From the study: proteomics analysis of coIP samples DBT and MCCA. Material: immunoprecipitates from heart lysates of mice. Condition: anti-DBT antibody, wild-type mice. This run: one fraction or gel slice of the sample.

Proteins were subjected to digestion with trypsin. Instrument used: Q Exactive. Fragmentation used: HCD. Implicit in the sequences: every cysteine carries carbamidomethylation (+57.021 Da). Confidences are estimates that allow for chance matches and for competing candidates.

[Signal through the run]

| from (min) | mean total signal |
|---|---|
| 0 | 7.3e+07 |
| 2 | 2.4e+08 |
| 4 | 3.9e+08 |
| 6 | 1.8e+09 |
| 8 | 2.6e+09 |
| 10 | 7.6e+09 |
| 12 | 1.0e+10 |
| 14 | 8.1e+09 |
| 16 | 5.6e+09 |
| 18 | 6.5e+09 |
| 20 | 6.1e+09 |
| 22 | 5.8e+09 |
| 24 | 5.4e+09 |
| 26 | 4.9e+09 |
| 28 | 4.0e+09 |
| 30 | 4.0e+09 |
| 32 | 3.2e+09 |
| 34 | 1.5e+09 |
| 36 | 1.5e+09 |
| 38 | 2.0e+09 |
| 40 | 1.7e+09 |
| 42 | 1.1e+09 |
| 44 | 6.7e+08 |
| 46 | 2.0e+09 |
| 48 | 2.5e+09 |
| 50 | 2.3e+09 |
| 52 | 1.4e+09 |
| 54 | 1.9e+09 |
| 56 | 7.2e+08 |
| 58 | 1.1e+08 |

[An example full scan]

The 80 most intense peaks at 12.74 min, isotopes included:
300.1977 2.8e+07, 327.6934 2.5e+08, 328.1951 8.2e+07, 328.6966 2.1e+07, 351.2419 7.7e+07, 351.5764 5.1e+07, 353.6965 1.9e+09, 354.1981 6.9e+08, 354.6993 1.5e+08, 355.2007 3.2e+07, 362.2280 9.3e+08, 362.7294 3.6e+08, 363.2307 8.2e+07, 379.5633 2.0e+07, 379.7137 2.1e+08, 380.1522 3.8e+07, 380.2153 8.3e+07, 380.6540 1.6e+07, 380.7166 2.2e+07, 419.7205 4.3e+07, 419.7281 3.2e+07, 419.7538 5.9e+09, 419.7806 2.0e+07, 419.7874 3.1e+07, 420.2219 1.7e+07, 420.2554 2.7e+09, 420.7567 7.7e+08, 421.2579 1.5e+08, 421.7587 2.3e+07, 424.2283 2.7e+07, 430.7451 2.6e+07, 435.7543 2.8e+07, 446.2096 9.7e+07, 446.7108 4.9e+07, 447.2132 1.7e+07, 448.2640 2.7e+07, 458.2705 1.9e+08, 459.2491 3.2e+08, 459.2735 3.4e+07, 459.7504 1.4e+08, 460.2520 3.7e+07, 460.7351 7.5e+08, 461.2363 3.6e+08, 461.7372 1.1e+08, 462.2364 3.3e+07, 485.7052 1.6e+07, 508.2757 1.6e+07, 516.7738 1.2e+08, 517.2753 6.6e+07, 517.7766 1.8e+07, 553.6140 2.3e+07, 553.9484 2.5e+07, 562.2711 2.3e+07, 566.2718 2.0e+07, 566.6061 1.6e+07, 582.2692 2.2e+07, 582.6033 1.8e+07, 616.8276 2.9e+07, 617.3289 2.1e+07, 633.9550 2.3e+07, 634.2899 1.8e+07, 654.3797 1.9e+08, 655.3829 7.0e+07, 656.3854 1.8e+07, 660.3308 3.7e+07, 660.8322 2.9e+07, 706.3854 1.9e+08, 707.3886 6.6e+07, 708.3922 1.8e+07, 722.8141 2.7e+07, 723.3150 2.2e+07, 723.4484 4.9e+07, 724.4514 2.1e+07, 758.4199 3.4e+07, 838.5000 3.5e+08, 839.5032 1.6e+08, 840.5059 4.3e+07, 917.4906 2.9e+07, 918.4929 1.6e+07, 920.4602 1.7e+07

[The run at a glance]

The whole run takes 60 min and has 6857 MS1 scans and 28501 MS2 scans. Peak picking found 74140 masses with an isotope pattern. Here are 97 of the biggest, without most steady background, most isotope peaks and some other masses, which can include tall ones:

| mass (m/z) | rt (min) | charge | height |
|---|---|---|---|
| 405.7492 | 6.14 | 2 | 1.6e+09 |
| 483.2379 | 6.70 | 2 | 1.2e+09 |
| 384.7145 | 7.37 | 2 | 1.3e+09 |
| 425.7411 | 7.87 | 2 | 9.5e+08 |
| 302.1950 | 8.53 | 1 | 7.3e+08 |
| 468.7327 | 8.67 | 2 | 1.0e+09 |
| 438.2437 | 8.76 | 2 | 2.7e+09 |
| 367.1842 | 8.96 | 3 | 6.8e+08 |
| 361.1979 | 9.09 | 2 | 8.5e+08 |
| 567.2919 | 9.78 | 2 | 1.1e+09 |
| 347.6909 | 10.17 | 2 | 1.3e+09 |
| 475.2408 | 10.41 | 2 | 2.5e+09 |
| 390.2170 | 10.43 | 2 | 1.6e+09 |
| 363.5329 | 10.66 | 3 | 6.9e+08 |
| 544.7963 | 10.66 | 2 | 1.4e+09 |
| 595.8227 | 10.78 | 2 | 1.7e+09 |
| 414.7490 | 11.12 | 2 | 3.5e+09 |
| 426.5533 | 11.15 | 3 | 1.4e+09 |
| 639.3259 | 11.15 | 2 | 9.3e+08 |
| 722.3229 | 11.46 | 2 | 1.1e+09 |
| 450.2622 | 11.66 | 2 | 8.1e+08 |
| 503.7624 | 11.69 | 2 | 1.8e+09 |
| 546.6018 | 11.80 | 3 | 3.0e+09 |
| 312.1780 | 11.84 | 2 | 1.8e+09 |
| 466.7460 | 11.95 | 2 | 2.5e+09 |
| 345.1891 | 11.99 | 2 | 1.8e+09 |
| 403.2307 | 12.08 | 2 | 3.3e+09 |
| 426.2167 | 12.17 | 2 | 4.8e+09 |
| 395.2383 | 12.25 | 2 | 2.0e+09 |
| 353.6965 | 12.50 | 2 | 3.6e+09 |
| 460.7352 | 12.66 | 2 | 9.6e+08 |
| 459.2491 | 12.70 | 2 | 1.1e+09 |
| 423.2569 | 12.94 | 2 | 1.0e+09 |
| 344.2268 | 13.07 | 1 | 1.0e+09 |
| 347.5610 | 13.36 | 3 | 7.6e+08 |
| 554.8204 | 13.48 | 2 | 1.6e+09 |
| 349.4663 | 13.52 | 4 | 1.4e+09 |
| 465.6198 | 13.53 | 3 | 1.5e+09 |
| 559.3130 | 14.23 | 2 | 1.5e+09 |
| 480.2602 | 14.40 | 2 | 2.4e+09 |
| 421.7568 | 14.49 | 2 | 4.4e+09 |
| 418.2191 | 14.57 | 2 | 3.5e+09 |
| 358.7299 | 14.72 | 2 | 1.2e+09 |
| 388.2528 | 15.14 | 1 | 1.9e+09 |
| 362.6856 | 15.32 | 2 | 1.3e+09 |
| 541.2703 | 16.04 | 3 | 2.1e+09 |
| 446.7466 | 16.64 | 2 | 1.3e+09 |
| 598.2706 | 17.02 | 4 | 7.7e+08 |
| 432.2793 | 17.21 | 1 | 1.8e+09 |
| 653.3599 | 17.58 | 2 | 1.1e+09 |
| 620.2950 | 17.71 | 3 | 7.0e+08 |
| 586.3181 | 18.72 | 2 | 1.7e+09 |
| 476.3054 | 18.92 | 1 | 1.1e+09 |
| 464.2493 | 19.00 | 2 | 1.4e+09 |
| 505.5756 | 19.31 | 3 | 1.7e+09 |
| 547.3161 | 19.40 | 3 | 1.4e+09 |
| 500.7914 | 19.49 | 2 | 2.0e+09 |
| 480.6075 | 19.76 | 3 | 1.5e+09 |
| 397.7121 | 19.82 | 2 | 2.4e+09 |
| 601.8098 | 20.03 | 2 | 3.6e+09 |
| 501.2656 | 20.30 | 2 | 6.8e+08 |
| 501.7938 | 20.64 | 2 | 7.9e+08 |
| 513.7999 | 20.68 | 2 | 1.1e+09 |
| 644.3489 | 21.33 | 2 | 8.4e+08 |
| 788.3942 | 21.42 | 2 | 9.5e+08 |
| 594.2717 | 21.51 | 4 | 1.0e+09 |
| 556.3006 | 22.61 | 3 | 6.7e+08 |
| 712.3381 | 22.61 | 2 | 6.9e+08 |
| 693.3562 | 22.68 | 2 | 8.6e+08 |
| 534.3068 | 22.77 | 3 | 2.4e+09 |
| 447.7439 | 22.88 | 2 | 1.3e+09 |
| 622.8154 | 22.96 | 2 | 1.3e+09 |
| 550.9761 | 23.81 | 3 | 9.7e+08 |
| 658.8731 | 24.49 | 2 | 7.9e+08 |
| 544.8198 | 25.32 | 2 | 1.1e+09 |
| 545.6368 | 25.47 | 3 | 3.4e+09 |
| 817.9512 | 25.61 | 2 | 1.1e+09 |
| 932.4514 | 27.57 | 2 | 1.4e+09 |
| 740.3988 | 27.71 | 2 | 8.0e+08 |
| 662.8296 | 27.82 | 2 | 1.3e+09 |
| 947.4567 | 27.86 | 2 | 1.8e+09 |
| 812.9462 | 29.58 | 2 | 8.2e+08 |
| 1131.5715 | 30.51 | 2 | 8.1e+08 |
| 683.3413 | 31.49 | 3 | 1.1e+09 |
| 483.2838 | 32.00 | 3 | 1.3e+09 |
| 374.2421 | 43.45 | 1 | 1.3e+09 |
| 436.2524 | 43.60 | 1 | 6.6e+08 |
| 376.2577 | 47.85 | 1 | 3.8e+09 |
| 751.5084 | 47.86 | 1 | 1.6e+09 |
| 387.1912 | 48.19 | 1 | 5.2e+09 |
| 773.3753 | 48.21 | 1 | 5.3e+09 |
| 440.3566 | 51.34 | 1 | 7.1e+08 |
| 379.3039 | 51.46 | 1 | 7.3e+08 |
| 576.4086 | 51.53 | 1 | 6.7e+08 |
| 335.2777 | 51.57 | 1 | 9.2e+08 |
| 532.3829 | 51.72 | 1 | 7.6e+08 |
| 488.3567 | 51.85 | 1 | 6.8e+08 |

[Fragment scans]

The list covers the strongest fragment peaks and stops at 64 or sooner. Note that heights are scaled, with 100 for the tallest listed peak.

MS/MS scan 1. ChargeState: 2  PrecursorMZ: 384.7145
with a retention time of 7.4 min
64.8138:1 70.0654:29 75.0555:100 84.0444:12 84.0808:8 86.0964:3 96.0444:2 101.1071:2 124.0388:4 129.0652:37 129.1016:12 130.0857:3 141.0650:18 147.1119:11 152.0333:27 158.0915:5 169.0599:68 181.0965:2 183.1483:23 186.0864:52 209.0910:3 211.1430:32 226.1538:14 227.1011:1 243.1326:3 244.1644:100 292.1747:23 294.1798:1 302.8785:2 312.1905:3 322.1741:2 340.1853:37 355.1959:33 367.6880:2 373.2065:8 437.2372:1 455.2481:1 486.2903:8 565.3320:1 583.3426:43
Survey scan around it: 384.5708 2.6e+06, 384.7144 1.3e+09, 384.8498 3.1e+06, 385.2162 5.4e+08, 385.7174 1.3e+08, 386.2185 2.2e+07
Hits:
  GQPLEPK, probability 0.99
Peak assignments:
147.1119 y1+
244.1644 y2+
373.2065 y3+
486.2903 y4+
583.3426 y5+
292.1747 y5++
186.0864 b2+
129.1016 y1-H2O+
130.0857 y1-NH3+
226.1538 y2-H2O+
355.1959 y3-H2O+
565.3320 y5-H2O+
169.0599 b2-NH3+
158.0915 a2+
183.1483 internal-PL-CO
209.0910 internal-EP-H2O
211.1430 internal-PL
227.1011 internal-EP
243.1326 internal-LE
322.1741 internal-PLE-H2O
340.1853 internal-PLE
437.2372 internal-PLEP
70.0654 immonium P
84.0444 immonium E-H2O
84.0808 immonium K-NH3
86.0964 immonium L/I
101.1071 immonium K

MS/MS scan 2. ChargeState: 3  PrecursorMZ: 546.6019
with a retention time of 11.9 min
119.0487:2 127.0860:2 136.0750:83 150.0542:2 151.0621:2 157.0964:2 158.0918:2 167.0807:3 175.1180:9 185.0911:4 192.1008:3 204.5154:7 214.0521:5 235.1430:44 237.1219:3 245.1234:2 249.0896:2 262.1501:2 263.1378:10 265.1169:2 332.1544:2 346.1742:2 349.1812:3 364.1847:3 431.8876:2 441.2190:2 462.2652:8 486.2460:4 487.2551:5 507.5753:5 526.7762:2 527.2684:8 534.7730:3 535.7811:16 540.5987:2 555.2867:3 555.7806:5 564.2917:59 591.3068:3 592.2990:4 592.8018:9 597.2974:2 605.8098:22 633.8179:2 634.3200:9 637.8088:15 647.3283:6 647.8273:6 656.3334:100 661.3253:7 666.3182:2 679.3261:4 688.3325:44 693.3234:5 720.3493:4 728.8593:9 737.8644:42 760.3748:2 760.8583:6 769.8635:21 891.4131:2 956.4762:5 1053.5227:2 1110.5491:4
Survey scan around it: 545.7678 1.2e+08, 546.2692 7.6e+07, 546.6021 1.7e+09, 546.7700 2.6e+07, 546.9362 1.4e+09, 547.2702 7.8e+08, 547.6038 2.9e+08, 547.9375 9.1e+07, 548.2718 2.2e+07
Hits:
  VYTM[Oxidation]GPPREELSSR, probability 0.99
Peak assignments:
175.1180 y1+
262.1501 y2+
349.1812 y3+
462.2652 y4+
591.3068 y5+
720.3493 y6+
487.2551 y8++
535.7811 y9++
564.2917 y10++
637.8088 y11++
688.3325 y12++
769.8635 y13++
263.1378 b2+
364.1847 b3+
158.0918 y1-NH3+
245.1234 y2-NH3+
332.1544 y3-NH3+
956.4762 y8-NH3+
1053.5227 y9-NH3+
526.7762 y9-H2O++
527.2684 y9-NH3++
1110.5491 y10-NH3+
555.2867 y10-H2O++
555.7806 y10-NH3++
605.8098 y11-CH4SO++
656.3334 y12-CH4SO++
679.3261 y12-H2O++
737.8644 y13-CH4SO++
760.8583 y13-H2O++
346.1742 b3-H2O+
235.1430 a2+
540.5987 prec-H2O+++
237.1219 internal-YT-CO
249.0896 internal-TM[Oxidation]
265.1169 internal-YT
136.0750 immonium Y

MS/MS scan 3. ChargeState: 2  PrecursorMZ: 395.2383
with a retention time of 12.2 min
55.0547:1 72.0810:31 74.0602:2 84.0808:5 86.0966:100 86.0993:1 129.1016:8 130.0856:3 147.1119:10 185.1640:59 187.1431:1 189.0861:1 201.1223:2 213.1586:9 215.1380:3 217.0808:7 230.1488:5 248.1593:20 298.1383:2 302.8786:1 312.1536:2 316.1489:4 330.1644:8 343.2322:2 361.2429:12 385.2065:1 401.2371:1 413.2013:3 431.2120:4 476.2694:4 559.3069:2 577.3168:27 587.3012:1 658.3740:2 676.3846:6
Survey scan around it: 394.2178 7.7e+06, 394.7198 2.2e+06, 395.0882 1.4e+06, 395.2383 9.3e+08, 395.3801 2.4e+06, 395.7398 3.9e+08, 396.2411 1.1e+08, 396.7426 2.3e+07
Hits:
  LVTDLTK, probability 0.99
From: Albumin (ALB, P02769, Bos taurus), a common contaminant
Peak assignments:
147.1119 y1+
248.1593 y2+
361.2429 y3+
476.2694 y4+
577.3168 y5+
676.3846 y6+
213.1586 b2+
129.1016 y1-H2O+
130.0856 y1-NH3+
230.1488 y2-H2O+
343.2322 y3-H2O+
559.3069 y5-H2O+
658.3740 y6-H2O+
185.1640 a2+
187.1431 internal-LT-CO
189.0861 internal-TD-CO
201.1223 internal-VT
215.1380 internal-LT
217.0808 internal-TD
298.1383 internal-VTD-H2O
312.1536 internal-TDL-H2O
316.1489 internal-VTD
330.1644 internal-TDL
431.2120 internal-TDLT
72.0810 immonium V
74.0602 immonium T
84.0808 immonium K-NH3
86.0966 immonium L/I

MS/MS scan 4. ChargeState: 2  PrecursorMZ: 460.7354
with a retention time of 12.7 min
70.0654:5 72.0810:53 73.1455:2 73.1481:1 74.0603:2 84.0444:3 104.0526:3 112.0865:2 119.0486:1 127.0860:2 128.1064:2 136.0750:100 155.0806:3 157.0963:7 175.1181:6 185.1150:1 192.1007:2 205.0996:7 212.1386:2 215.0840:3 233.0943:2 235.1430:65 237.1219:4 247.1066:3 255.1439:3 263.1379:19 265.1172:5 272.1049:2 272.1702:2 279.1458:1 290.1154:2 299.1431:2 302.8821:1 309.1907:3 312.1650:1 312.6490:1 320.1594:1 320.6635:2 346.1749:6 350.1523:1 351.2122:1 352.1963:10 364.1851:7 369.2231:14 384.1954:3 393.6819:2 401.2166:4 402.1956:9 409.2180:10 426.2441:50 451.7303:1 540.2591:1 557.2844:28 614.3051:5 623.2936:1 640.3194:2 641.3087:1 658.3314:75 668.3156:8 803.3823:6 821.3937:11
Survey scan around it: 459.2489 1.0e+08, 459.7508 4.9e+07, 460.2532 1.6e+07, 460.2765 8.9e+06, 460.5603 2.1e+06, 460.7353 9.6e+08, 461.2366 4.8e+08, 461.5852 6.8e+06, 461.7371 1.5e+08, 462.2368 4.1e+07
Compared with scan 2, the neutral mass is about 717.33 Da lighter. Shared peaks include that scan's b2+, b3+ and y1+. Shifted by that mass, divided by the ion's charge: that scan's y11++ to 279.1458 (y5++ here).
Hits:
  VYTMGPPR, probability 0.99
Peak assignments:
175.1181 y1+
272.1702 y2+
369.2231 y3+
426.2441 y4+
557.2844 y5+
279.1458 y5++
658.3314 y6+
821.3937 y7+
263.1379 b2+
364.1851 b3+
255.1439 y2-NH3+
351.2122 y3-H2O+
352.1963 y3-NH3+
409.2180 y4-NH3+
540.2591 y5-NH3+
640.3194 y6-H2O+
641.3087 y6-NH3+
320.6635 y6-H2O++
803.3823 y7-H2O+
402.1956 y7-H2O++
346.1749 b3-H2O+
235.1430 a2+
451.7303 prec-H2O++
127.0860 internal-GP-CO
155.0806 internal-GP
205.0996 internal-TM-CO
215.0840 internal-TM-H2O
233.0943 internal-TM
237.1219 internal-YT-CO
247.1066 internal-YT-H2O
265.1172 internal-YT
272.1049 internal-TMG-H2O
290.1154 internal-TMG
70.0654 immonium P
72.0810 immonium V
74.0603 immonium T
104.0526 immonium M
112.0865 immonium R-NH3
136.0750 immonium Y

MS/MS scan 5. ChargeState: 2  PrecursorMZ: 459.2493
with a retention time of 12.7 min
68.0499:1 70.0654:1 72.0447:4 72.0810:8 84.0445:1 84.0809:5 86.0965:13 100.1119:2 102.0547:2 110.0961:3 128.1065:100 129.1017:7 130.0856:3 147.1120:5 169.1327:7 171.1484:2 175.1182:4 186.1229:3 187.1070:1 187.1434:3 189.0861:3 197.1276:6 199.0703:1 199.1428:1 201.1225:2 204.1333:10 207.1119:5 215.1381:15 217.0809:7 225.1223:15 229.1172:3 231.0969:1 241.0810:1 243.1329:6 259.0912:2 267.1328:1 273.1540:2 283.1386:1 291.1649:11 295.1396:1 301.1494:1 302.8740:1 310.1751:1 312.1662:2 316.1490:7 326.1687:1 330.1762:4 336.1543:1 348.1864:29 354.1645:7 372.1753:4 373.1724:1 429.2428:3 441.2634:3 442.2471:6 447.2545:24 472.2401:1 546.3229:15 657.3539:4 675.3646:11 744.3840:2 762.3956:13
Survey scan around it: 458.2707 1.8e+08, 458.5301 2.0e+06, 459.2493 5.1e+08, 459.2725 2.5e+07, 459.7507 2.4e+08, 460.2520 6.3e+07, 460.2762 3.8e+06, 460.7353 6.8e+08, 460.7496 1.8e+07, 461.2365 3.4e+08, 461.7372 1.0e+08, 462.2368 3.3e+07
Hits:
  [Acetyl]-LSEVVGSGK, probability 0.90
From: Lipoamide acyltransferase component of branched-chain alpha-keto acid dehydrogenase complex, mitochondrial (Dbt, P53395)
Peak assignments:
147.1120 y1+
204.1333 y2+
291.1649 y3+
348.1864 y4+
447.2545 y5+
546.3229 y6+
675.3646 y7+
762.3956 y8+
243.1329 b2+
372.1753 b3+
129.1017 y1-H2O+
130.0856 y1-NH3+
186.1229 y2-H2O+
187.1070 y2-NH3+
273.1540 y3-H2O+
330.1762 y4-H2O+
429.2428 y5-H2O+
657.3539 y7-H2O+
744.3840 y8-H2O+
225.1223 b2-H2O+
354.1645 b3-H2O+
128.1065 a1+
215.1381 a2+
171.1484 internal-VV-CO
189.0861 internal-SE-CO
199.0703 internal-SE-H2O
199.1428 internal-VV
201.1225 internal-EV-CO
217.0809 internal-SE
229.1172 internal-EV
301.1494 internal-VGSG
316.1490 internal-SEV
72.0810 immonium V
84.0445 immonium E-H2O
84.0809 immonium K-NH3
86.0965 immonium L/I
102.0547 immonium E

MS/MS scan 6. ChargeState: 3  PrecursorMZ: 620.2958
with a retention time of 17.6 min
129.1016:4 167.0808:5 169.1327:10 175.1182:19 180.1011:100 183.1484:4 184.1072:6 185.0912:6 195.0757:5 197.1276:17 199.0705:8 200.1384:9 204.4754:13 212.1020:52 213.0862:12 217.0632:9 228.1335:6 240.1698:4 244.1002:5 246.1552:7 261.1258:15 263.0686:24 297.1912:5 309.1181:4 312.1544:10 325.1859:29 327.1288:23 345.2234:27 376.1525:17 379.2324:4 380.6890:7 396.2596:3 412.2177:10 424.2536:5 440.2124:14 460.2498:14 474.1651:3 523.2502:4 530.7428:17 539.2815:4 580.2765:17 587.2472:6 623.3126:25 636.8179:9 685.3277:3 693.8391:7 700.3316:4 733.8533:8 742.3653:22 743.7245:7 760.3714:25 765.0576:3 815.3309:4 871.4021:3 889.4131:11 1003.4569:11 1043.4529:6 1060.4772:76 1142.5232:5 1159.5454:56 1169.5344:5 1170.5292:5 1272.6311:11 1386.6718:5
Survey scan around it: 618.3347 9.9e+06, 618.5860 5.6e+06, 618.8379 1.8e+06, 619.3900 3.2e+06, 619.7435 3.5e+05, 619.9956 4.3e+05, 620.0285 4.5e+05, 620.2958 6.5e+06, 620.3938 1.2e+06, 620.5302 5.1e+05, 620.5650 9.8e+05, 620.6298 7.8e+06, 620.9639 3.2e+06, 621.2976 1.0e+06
Hits:
  IM[Oxidation]DPNIVGNEHYDVAR, probability 0.99
From: ATP synthase F(1) complex catalytic subunit beta, mitochondrial (Atp5f1b, P56480)
Peak assignments:
175.1182 y1+
246.1552 y2+
345.2234 y3+
460.2498 y4+
623.3126 y5+
760.3714 y6+
380.6890 y6++
889.4131 y7+
1003.4569 y8+
1060.4772 y9+
530.7428 y9++
1159.5454 y10+
580.2765 y10++
1272.6311 y11+
636.8179 y11++
1386.6718 y12+
693.8391 y12++
742.3653 y13++
261.1258 b2+
376.1525 b3+
587.2472 b5+
700.3316 b6+
871.4021 y7-H2O+
1043.4529 y9-NH3+
1142.5232 y10-NH3+
685.3277 y12-NH3++
733.8533 y13-NH3++
197.1276 b2-CH4SO+
312.1544 b3-CH4SO+
523.2502 b5-CH4SO+
184.1072 internal-PN-CO
185.0912 internal-DP-CO
200.1384 internal-NI-CO
212.1020 internal-PN
213.0862 internal-DP
228.1335 internal-NI
263.0686 internal-M[Oxidation]D
325.1859 internal-PNI
327.1288 internal-DPN
424.2536 internal-PNIV
440.2124 internal-DPNI
474.1651 internal-M[Oxidation]DPN

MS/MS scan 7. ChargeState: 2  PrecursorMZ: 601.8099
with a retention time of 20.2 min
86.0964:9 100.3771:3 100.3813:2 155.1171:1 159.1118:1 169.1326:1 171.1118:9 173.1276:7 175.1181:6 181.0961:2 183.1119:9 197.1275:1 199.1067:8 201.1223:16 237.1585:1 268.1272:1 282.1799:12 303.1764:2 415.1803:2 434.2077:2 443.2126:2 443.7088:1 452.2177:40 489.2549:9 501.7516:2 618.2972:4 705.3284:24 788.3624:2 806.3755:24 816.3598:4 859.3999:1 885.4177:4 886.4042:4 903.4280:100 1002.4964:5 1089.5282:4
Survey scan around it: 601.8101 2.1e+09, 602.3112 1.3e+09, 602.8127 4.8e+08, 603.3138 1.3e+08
Hits:
  LSVPTSEWQR, probability 0.99
Peak assignments:
175.1181 y1+
303.1764 y2+
489.2549 y3+
618.2972 y4+
705.3284 y5+
806.3755 y6+
903.4280 y7+
452.2177 y7++
1002.4964 y8+
501.7516 y8++
1089.5282 y9+
201.1223 b2+
788.3624 y6-H2O+
885.4177 y7-H2O+
886.4042 y7-NH3+
443.2126 y7-H2O++
443.7088 y7-NH3++
183.1119 b2-H2O+
282.1799 b3-H2O+
173.1276 a2+
169.1326 internal-VP-CO
171.1118 internal-PT-CO
181.0961 internal-PT-H2O
197.1275 internal-VP
199.1067 internal-PT
415.1803 internal-PTSE
86.0964 immonium L/I

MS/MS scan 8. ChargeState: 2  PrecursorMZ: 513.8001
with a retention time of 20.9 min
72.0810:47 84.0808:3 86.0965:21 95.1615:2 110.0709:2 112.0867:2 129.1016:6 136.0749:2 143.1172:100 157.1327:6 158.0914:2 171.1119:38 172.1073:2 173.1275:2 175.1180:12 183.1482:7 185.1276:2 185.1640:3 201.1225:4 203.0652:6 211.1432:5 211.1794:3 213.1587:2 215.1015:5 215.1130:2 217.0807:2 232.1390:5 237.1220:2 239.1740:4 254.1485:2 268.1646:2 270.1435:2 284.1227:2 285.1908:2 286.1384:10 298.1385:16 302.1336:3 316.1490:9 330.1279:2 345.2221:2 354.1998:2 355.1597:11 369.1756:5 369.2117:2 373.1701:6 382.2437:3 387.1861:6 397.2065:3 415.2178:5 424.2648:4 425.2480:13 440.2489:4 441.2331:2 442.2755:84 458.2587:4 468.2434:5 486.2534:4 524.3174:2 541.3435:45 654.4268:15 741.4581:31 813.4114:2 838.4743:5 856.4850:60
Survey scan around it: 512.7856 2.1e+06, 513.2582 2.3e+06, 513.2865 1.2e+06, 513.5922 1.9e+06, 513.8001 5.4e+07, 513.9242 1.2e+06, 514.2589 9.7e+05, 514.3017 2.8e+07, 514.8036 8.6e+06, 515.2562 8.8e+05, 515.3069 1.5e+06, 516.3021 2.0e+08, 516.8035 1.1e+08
Hits:
  AVDSLVPIGR, probability 0.99
From: ATP synthase F(1) complex subunit alpha, mitochondrial (Atp5f1a, Q03265)
Peak assignments:
175.1180 y1+
232.1390 y2+
345.2221 y3+
442.2755 y4+
541.3435 y5+
654.4268 y6+
741.4581 y7+
856.4850 y8+
171.1119 b2+
286.1384 b3+
373.1701 b4+
486.2534 b5+
158.0914 y1-NH3+
215.1130 y2-NH3+
424.2648 y4-H2O+
425.2480 y4-NH3+
524.3174 y5-NH3+
838.4743 y8-H2O+
355.1597 b4-H2O+
468.2434 b5-H2O+
143.1172 a2+
458.2587 a5+
173.1275 internal-SL-CO
183.1482 internal-PI-CO
185.1640 internal-LV-CO
201.1225 internal-SL
203.0652 internal-DS
211.1432 internal-PI
213.1587 internal-LV
215.1015 internal-VD
268.1646 internal-PIG
284.1227 internal-VDS-H2O
298.1385 internal-DSL-H2O
302.1336 internal-VDS
316.1490 internal-DSL
415.2178 internal-VDSL
72.0810 immonium V
86.0965 immonium L/I
112.0867 immonium R-NH3

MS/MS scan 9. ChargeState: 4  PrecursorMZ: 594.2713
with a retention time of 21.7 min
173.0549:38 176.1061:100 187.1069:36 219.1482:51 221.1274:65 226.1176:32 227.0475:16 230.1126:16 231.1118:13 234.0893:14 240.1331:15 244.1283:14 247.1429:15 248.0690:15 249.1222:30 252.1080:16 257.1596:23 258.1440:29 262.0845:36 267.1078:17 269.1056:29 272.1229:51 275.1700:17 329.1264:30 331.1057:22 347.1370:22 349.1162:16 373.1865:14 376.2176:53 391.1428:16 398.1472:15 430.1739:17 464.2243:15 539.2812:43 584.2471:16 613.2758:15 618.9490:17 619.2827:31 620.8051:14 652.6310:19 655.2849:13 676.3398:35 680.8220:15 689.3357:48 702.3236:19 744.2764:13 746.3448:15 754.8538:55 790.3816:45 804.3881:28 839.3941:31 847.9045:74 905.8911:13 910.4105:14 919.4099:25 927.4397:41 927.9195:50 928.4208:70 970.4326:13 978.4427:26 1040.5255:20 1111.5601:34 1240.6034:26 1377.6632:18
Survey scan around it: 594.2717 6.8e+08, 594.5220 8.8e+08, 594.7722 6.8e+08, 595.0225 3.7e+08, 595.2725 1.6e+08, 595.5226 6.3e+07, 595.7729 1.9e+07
Hits:
  GDVFTCSVMHEALHNHYTQK, probability 0.99
Peak assignments:
275.1700 y2+
376.2176 y3+
539.2812 y4+
676.3398 y5+
226.1176 y5+++
790.3816 y6+
927.4397 y7+
464.2243 y7++
1040.5255 y8+
1111.5601 y9+
1240.6034 y10+
620.8051 y10++
1377.6632 y11+
689.3357 y11++
754.8538 y12++
804.3881 y13++
847.9045 y14++
927.9195 y15++
618.9490 y15+++
978.4427 y16++
652.6310 y16+++
173.0549 b2+
272.1229 b3+
257.1596 y2-H2O+
258.1440 y2-NH3+
910.4105 y7-NH3+
680.8220 y11-NH3++
746.3448 y12-NH3++
839.3941 y14-NH3++
919.4099 y15-NH3++
244.1283 a3+
187.1069 internal-SV
219.1482 internal-VF-CO
221.1274 internal-FT-CO
230.1126 internal-TQ
231.1118 internal-FT-H2O
234.0893 internal-TC-CO
247.1429 internal-VF
248.0690 internal-CS
249.1222 internal-FT
252.1080 internal-HN
262.0845 internal-TC
267.1078 internal-HE
269.1056 internal-MH
329.1264 internal-CSV-H2O
331.1057 internal-TCS-H2O
347.1370 internal-CSV
349.1162 internal-TCS
398.1472 internal-MHE
619.2827 y15+++ M+1
928.4208 y15++ M+1

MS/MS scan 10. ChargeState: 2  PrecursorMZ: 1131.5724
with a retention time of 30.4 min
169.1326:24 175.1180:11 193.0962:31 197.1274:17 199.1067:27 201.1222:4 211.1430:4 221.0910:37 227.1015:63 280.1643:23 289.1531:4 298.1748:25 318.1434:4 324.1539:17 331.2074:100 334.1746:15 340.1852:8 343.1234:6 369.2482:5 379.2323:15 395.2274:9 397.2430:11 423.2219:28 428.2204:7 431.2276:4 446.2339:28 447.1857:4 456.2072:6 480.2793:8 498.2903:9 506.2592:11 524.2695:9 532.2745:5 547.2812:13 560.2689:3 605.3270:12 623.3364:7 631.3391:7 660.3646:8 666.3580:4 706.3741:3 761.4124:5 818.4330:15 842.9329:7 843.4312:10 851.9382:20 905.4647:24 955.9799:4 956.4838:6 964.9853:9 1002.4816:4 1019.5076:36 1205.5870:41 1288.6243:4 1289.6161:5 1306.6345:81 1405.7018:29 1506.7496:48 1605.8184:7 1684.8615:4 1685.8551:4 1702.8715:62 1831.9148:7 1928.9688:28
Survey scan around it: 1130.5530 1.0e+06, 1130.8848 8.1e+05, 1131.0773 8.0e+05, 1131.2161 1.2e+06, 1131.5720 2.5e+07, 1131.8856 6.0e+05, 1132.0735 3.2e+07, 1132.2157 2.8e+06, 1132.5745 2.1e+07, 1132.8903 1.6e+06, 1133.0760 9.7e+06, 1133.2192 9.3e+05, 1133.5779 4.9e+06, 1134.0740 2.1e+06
Hits:
  GYLPEPVTVTWNSGTLTN[Deamidated]GVR, probability 0.99
Peak assignments:
175.1180 y1+
331.2074 y3+
446.2339 y4+
547.2812 y5+
660.3646 y6+
761.4124 y7+
818.4330 y8+
905.4647 y9+
1019.5076 y10+
1205.5870 y11+
1306.6345 y12+
1405.7018 y13+
1506.7496 y14+
1605.8184 y15+
1702.8715 y16+
851.9382 y16++
1831.9148 y17+
1928.9688 y18+
964.9853 y18++
221.0910 b2+
334.1746 b3+
431.2276 b4+
560.2689 b5+
428.2204 y4-H2O+
1002.4816 y10-NH3+
1288.6243 y12-H2O+
1289.6161 y12-NH3+
1684.8615 y16-H2O+
1685.8551 y16-NH3+
842.9329 y16-H2O++
843.4312 y16-NH3++
955.9799 y18-H2O++
193.0962 a2+
532.2745 a5+
169.1326 internal-PV-CO
197.1274 internal-PV
199.1067 internal-PE-CO
201.1222 internal-VT
211.1430 internal-LP
227.1015 internal-PE
280.1643 internal-PVT-H2O
298.1748 internal-PVT
324.1539 internal-PEP
340.1852 internal-LPE
397.2430 internal-PVTV
423.2219 internal-PEPV
498.2903 internal-PVTVT
524.2695 internal-PEPVT
623.3364 internal-PEPVTV
956.4838 y18-H2O++ M+1

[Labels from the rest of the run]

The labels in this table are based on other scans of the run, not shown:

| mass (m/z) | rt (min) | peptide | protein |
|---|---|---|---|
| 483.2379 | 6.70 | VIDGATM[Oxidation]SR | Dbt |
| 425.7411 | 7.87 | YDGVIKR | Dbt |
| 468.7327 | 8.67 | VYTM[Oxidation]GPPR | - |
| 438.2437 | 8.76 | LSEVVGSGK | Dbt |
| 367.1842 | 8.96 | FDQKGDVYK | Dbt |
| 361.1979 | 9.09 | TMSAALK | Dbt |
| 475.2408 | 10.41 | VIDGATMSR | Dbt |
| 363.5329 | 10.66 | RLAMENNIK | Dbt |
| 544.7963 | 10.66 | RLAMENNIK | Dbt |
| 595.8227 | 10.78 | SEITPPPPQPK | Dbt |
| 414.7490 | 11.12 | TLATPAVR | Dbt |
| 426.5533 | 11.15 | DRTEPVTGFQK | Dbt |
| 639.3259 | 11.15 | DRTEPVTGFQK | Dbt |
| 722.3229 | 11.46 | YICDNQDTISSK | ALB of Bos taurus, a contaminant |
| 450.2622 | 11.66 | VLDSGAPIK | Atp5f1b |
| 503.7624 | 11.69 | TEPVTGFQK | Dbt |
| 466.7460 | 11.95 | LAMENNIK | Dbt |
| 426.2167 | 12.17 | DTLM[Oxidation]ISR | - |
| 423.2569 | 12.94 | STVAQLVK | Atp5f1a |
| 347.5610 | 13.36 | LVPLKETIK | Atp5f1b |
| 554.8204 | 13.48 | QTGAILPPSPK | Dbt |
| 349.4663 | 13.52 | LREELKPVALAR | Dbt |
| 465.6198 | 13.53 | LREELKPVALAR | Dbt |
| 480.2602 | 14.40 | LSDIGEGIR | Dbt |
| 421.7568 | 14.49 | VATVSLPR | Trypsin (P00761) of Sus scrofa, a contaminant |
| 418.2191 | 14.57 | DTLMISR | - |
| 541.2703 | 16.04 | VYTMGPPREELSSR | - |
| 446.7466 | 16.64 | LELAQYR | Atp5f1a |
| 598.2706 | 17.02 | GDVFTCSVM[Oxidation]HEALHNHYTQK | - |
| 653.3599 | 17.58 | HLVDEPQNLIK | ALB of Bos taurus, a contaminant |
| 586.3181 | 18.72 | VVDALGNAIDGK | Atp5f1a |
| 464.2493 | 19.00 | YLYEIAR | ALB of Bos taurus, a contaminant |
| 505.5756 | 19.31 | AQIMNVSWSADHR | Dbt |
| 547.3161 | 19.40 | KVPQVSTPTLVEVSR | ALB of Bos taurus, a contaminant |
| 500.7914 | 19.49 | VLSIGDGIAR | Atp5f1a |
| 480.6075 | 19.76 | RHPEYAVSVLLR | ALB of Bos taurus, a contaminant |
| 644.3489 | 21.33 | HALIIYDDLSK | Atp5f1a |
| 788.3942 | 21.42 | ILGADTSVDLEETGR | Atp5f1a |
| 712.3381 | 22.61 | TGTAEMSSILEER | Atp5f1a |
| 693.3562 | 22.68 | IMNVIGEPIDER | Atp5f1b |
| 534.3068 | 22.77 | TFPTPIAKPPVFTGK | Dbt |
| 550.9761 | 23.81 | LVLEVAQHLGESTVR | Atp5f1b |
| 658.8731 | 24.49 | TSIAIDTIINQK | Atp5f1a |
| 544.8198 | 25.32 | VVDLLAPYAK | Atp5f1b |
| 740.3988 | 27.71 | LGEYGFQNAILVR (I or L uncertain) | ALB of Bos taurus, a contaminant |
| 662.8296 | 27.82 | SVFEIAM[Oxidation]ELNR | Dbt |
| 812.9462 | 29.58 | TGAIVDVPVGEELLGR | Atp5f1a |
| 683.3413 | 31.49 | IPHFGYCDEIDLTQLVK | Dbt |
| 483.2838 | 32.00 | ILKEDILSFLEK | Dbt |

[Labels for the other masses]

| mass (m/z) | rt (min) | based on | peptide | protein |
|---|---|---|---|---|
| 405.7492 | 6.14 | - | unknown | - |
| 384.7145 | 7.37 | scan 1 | GQPLEPK | - |
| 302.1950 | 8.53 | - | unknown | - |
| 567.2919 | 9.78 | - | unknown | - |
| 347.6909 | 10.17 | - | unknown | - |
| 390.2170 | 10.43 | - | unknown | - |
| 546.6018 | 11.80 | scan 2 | VYTM[Oxidation]GPPREELSSR | - |
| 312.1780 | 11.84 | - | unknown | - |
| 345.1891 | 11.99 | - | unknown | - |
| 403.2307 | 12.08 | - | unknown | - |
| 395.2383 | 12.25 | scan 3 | LVTDLTK | ALB of Bos taurus, a contaminant |
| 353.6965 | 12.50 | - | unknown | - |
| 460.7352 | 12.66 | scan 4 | VYTMGPPR | - |
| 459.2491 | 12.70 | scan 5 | [Acetyl]-LSEVVGSGK | Dbt |
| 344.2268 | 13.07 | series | probably an ethoxylated polymer, in a series 44.026 Da apart in neutral mass | - |
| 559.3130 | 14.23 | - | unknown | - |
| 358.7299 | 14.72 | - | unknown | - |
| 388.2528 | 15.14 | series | probably an ethoxylated polymer, in a series 44.026 Da apart in neutral mass | - |
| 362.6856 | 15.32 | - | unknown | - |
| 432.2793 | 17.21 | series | probably an ethoxylated polymer, in a series 44.026 Da apart in neutral mass | - |
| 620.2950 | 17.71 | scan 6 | IM[Oxidation]DPNIVGNEHYDVAR | Atp5f1b |
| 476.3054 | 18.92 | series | probably an ethoxylated polymer, in a series 44.026 Da apart in neutral mass | - |
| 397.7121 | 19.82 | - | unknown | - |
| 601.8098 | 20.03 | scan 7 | LSVPTSEWQR | - |
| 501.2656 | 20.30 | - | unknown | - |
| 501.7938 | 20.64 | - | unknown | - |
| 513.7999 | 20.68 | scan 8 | AVDSLVPIGR | Atp5f1a |
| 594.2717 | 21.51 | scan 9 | GDVFTCSVMHEALHNHYTQK | - |
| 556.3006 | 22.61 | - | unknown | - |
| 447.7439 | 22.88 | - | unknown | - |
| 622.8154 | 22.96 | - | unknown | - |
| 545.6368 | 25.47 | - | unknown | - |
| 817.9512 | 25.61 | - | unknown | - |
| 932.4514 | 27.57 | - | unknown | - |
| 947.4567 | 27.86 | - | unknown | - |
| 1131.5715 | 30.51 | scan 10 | GYLPEPVTVTWNSGTLTN[Deamidated]GVR | - |
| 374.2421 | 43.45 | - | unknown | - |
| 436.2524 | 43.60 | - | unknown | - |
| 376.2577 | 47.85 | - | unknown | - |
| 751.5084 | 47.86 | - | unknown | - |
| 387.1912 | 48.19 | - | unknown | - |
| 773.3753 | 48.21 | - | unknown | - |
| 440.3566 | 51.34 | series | probably an ethoxylated polymer, in a series 44.026 Da apart in neutral mass | - |
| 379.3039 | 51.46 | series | probably an ethoxylated polymer, in a series 44.026 Da apart in neutral mass | - |
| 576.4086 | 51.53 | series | probably an ethoxylated polymer, in a series 44.026 Da apart in neutral mass | - |
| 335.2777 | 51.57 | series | probably an ethoxylated polymer, in a series 44.026 Da apart in neutral mass | - |
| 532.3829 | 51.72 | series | probably an ethoxylated polymer, in a series 44.026 Da apart in neutral mass | - |
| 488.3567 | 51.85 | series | probably an ethoxylated polymer, in a series 44.026 Da apart in neutral mass | - |

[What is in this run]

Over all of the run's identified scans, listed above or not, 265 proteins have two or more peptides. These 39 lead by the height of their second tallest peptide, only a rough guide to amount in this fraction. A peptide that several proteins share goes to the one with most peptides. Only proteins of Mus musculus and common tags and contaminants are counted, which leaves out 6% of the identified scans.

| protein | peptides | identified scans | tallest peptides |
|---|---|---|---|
| Lipoamide acyltransferase component of branched-chain alpha-keto acid dehydrogenase complex, mitochondrial (Dbt, P53395) | 50 | 493 | 3.5e+09 2.7e+09 2.5e+09 |
| ATP synthase F(1) complex subunit alpha, mitochondrial (Atp5f1a, Q03265) | 57 | 312 | 2.0e+09 1.7e+09 1.3e+09 |
| Albumin (ALB, P02769, Bos taurus), a common contaminant | 77 | 354 | 2.0e+09 1.5e+09 1.4e+09 |
| ATP synthase F(1) complex catalytic subunit beta, mitochondrial (Atp5f1b, P56480) | 35 | 309 | 1.5e+09 1.4e+09 1.2e+09 |
| Desmin (Des, P31001) | 40 | 120 | 5.4e+08 3.5e+08 2.2e+08 |
| Keratin, type II cytoskeletal 1 (KRT1, P04264, Homo sapiens), a common contaminant | 46 | 116 | 4.3e+08 3.4e+08 2.4e+08 |
| Keratin, type I cytoskeletal 10 (KRT10, P13645, Homo sapiens), a common contaminant | 34 | 92 | 3.6e+08 3.3e+08 2.9e+08 |
| Keratin, type I cytoskeletal 9 (KRT9, P35527, Homo sapiens), a common contaminant | 30 | 75 | 5.1e+08 2.5e+08 1.1e+08 |
| Trifunctional enzyme subunit beta, mitochondrial (Hadhb, Q99JY0) | 29 | 73 | 3.0e+08 2.3e+08 2.2e+08 |
| Elongation factor 1-alpha 2 (Eef1a2, P62631) | 21 | 42 | 1.7e+08 1.6e+08 1.5e+08 |
| Very long-chain specific acyl-CoA dehydrogenase, mitochondrial (Acadvl, P50544) | 35 | 66 | 1.6e+08 1.5e+08 9.7e+07 |
| ADP/ATP translocase 1 (Slc25a4, P48962) | 21 | 39 | 2.1e+08 1.4e+08 1.0e+08 |
| Ighg protein (Ighg, Q91Z05) | 16 | 34 | 2.0e+08 1.4e+08 8.2e+07 |
| TFG protein (Tfg, Q9Z1A1) | 14 | 30 | 2.3e+08 1.4e+08 4.6e+07 |
| Immunoglobulin heavy constant gamma 2A (Ighg2a, P01865) (or a close relative) | 3 | 10 | 4.6e+08 1.4e+08 2.2e+07 |
| Sarcalumenin (Srl, Q7TQ48) | 25 | 64 | 2.5e+08 1.3e+08 9.8e+07 |
| Ig gamma-3 chain C region (P03987) | 8 | 20 | 1.3e+08 1.3e+08 1.2e+08 |
| Ig-like domain-containing protein (Q9D8L4) | 16 | 46 | 5.3e+08 1.1e+08 6.7e+07 |
| Keratin, type II cytoskeletal 2 epidermal (KRT2, P35908, Homo sapiens), a common contaminant | 34 | 55 | 1.7e+08 1.0e+08 9.2e+07 |
| Cyclin-dependent kinase 17 (Cdk17, Q8K0D0) | 2 | 3 | 1.2e+08 9.9e+07 |
| Heterogeneous nuclear ribonucleoprotein L (Hnrnpl, Q8R081) | 23 | 62 | 1.0e+08 8.1e+07 7.3e+07 |
| Heterogeneous nuclear ribonucleoprotein K (Hnrnpk, P61979) | 23 | 46 | 1.1e+08 7.9e+07 6.4e+07 |
| Heterogeneous nuclear ribonucleoprotein H (Hnrnph1, O35737) | 16 | 31 | 9.9e+07 7.4e+07 4.4e+07 |
| Vimentin (Vim, P20152) | 36 | 58 | 8.6e+07 7.2e+07 6.1e+07 |
| HC protein (HC, A0A0C6E3V3) | 15 | 31 | 1.4e+08 6.9e+07 3.5e+07 |
| Tubulin beta-4B chain (Tubb4b, P68372) (or a close relative) | 22 | 58 | 8.3e+07 6.7e+07 3.8e+07 |
| Ribonuclease inhibitor (Rnh1, Q91VI7) | 5 | 9 | 1.8e+08 6.7e+07 4.7e+07 |
| Isocitrate dehydrogenase [NADP], mitochondrial (Idh2, P54071) | 22 | 30 | 6.5e+07 6.0e+07 4.0e+07 |
| Tubulin alpha-1B chain (Tuba1b, P05213) (or a close relative) | 18 | 35 | 1.2e+08 5.9e+07 5.6e+07 |
| Dihydrolipoyl dehydrogenase, mitochondrial (Dld, O08749) | 16 | 28 | 5.7e+07 5.2e+07 4.1e+07 |
| Myosin-6 (Myh6, Q02566) | 62 | 86 | 5.4e+07 4.3e+07 2.6e+07 |
| Keratin, type II cytoskeletal 5 (KRT5, P13647, Homo sapiens), a common contaminant | 26 | 35 | 6.2e+07 4.2e+07 4.1e+07 |
| RNA-binding protein FUS (Fus, P56959) | 9 | 23 | 5.7e+07 4.0e+07 3.7e+07 |
| Annexin A7 (Anxa7, Q07076) | 17 | 21 | 3.8e+07 3.7e+07 1.4e+07 |
| Actin, aortic smooth muscle (Acta2, P62737) (or a close relative) | 15 | 30 | 5.3e+07 3.6e+07 3.6e+07 |
| Heterogeneous nuclear ribonucleoprotein Q (Syncrip, Q7TMK9) | 18 | 25 | 5.7e+07 3.6e+07 2.4e+07 |
| 60 kDa heat shock protein, mitochondrial (Hspd1, P63038) | 17 | 24 | 4.6e+07 3.4e+07 2.6e+07 |
| Succinate dehydrogenase [ubiquinone] flavoprotein subunit, mitochondrial (Sdha, Q8K2B3) | 19 | 31 | 3.7e+07 3.2e+07 2.8e+07 |
| Tubulin alpha-4A chain (Tuba4a, P68368) | 3 | 5 | 3.8e+07 3.2e+07 2.3e+07 |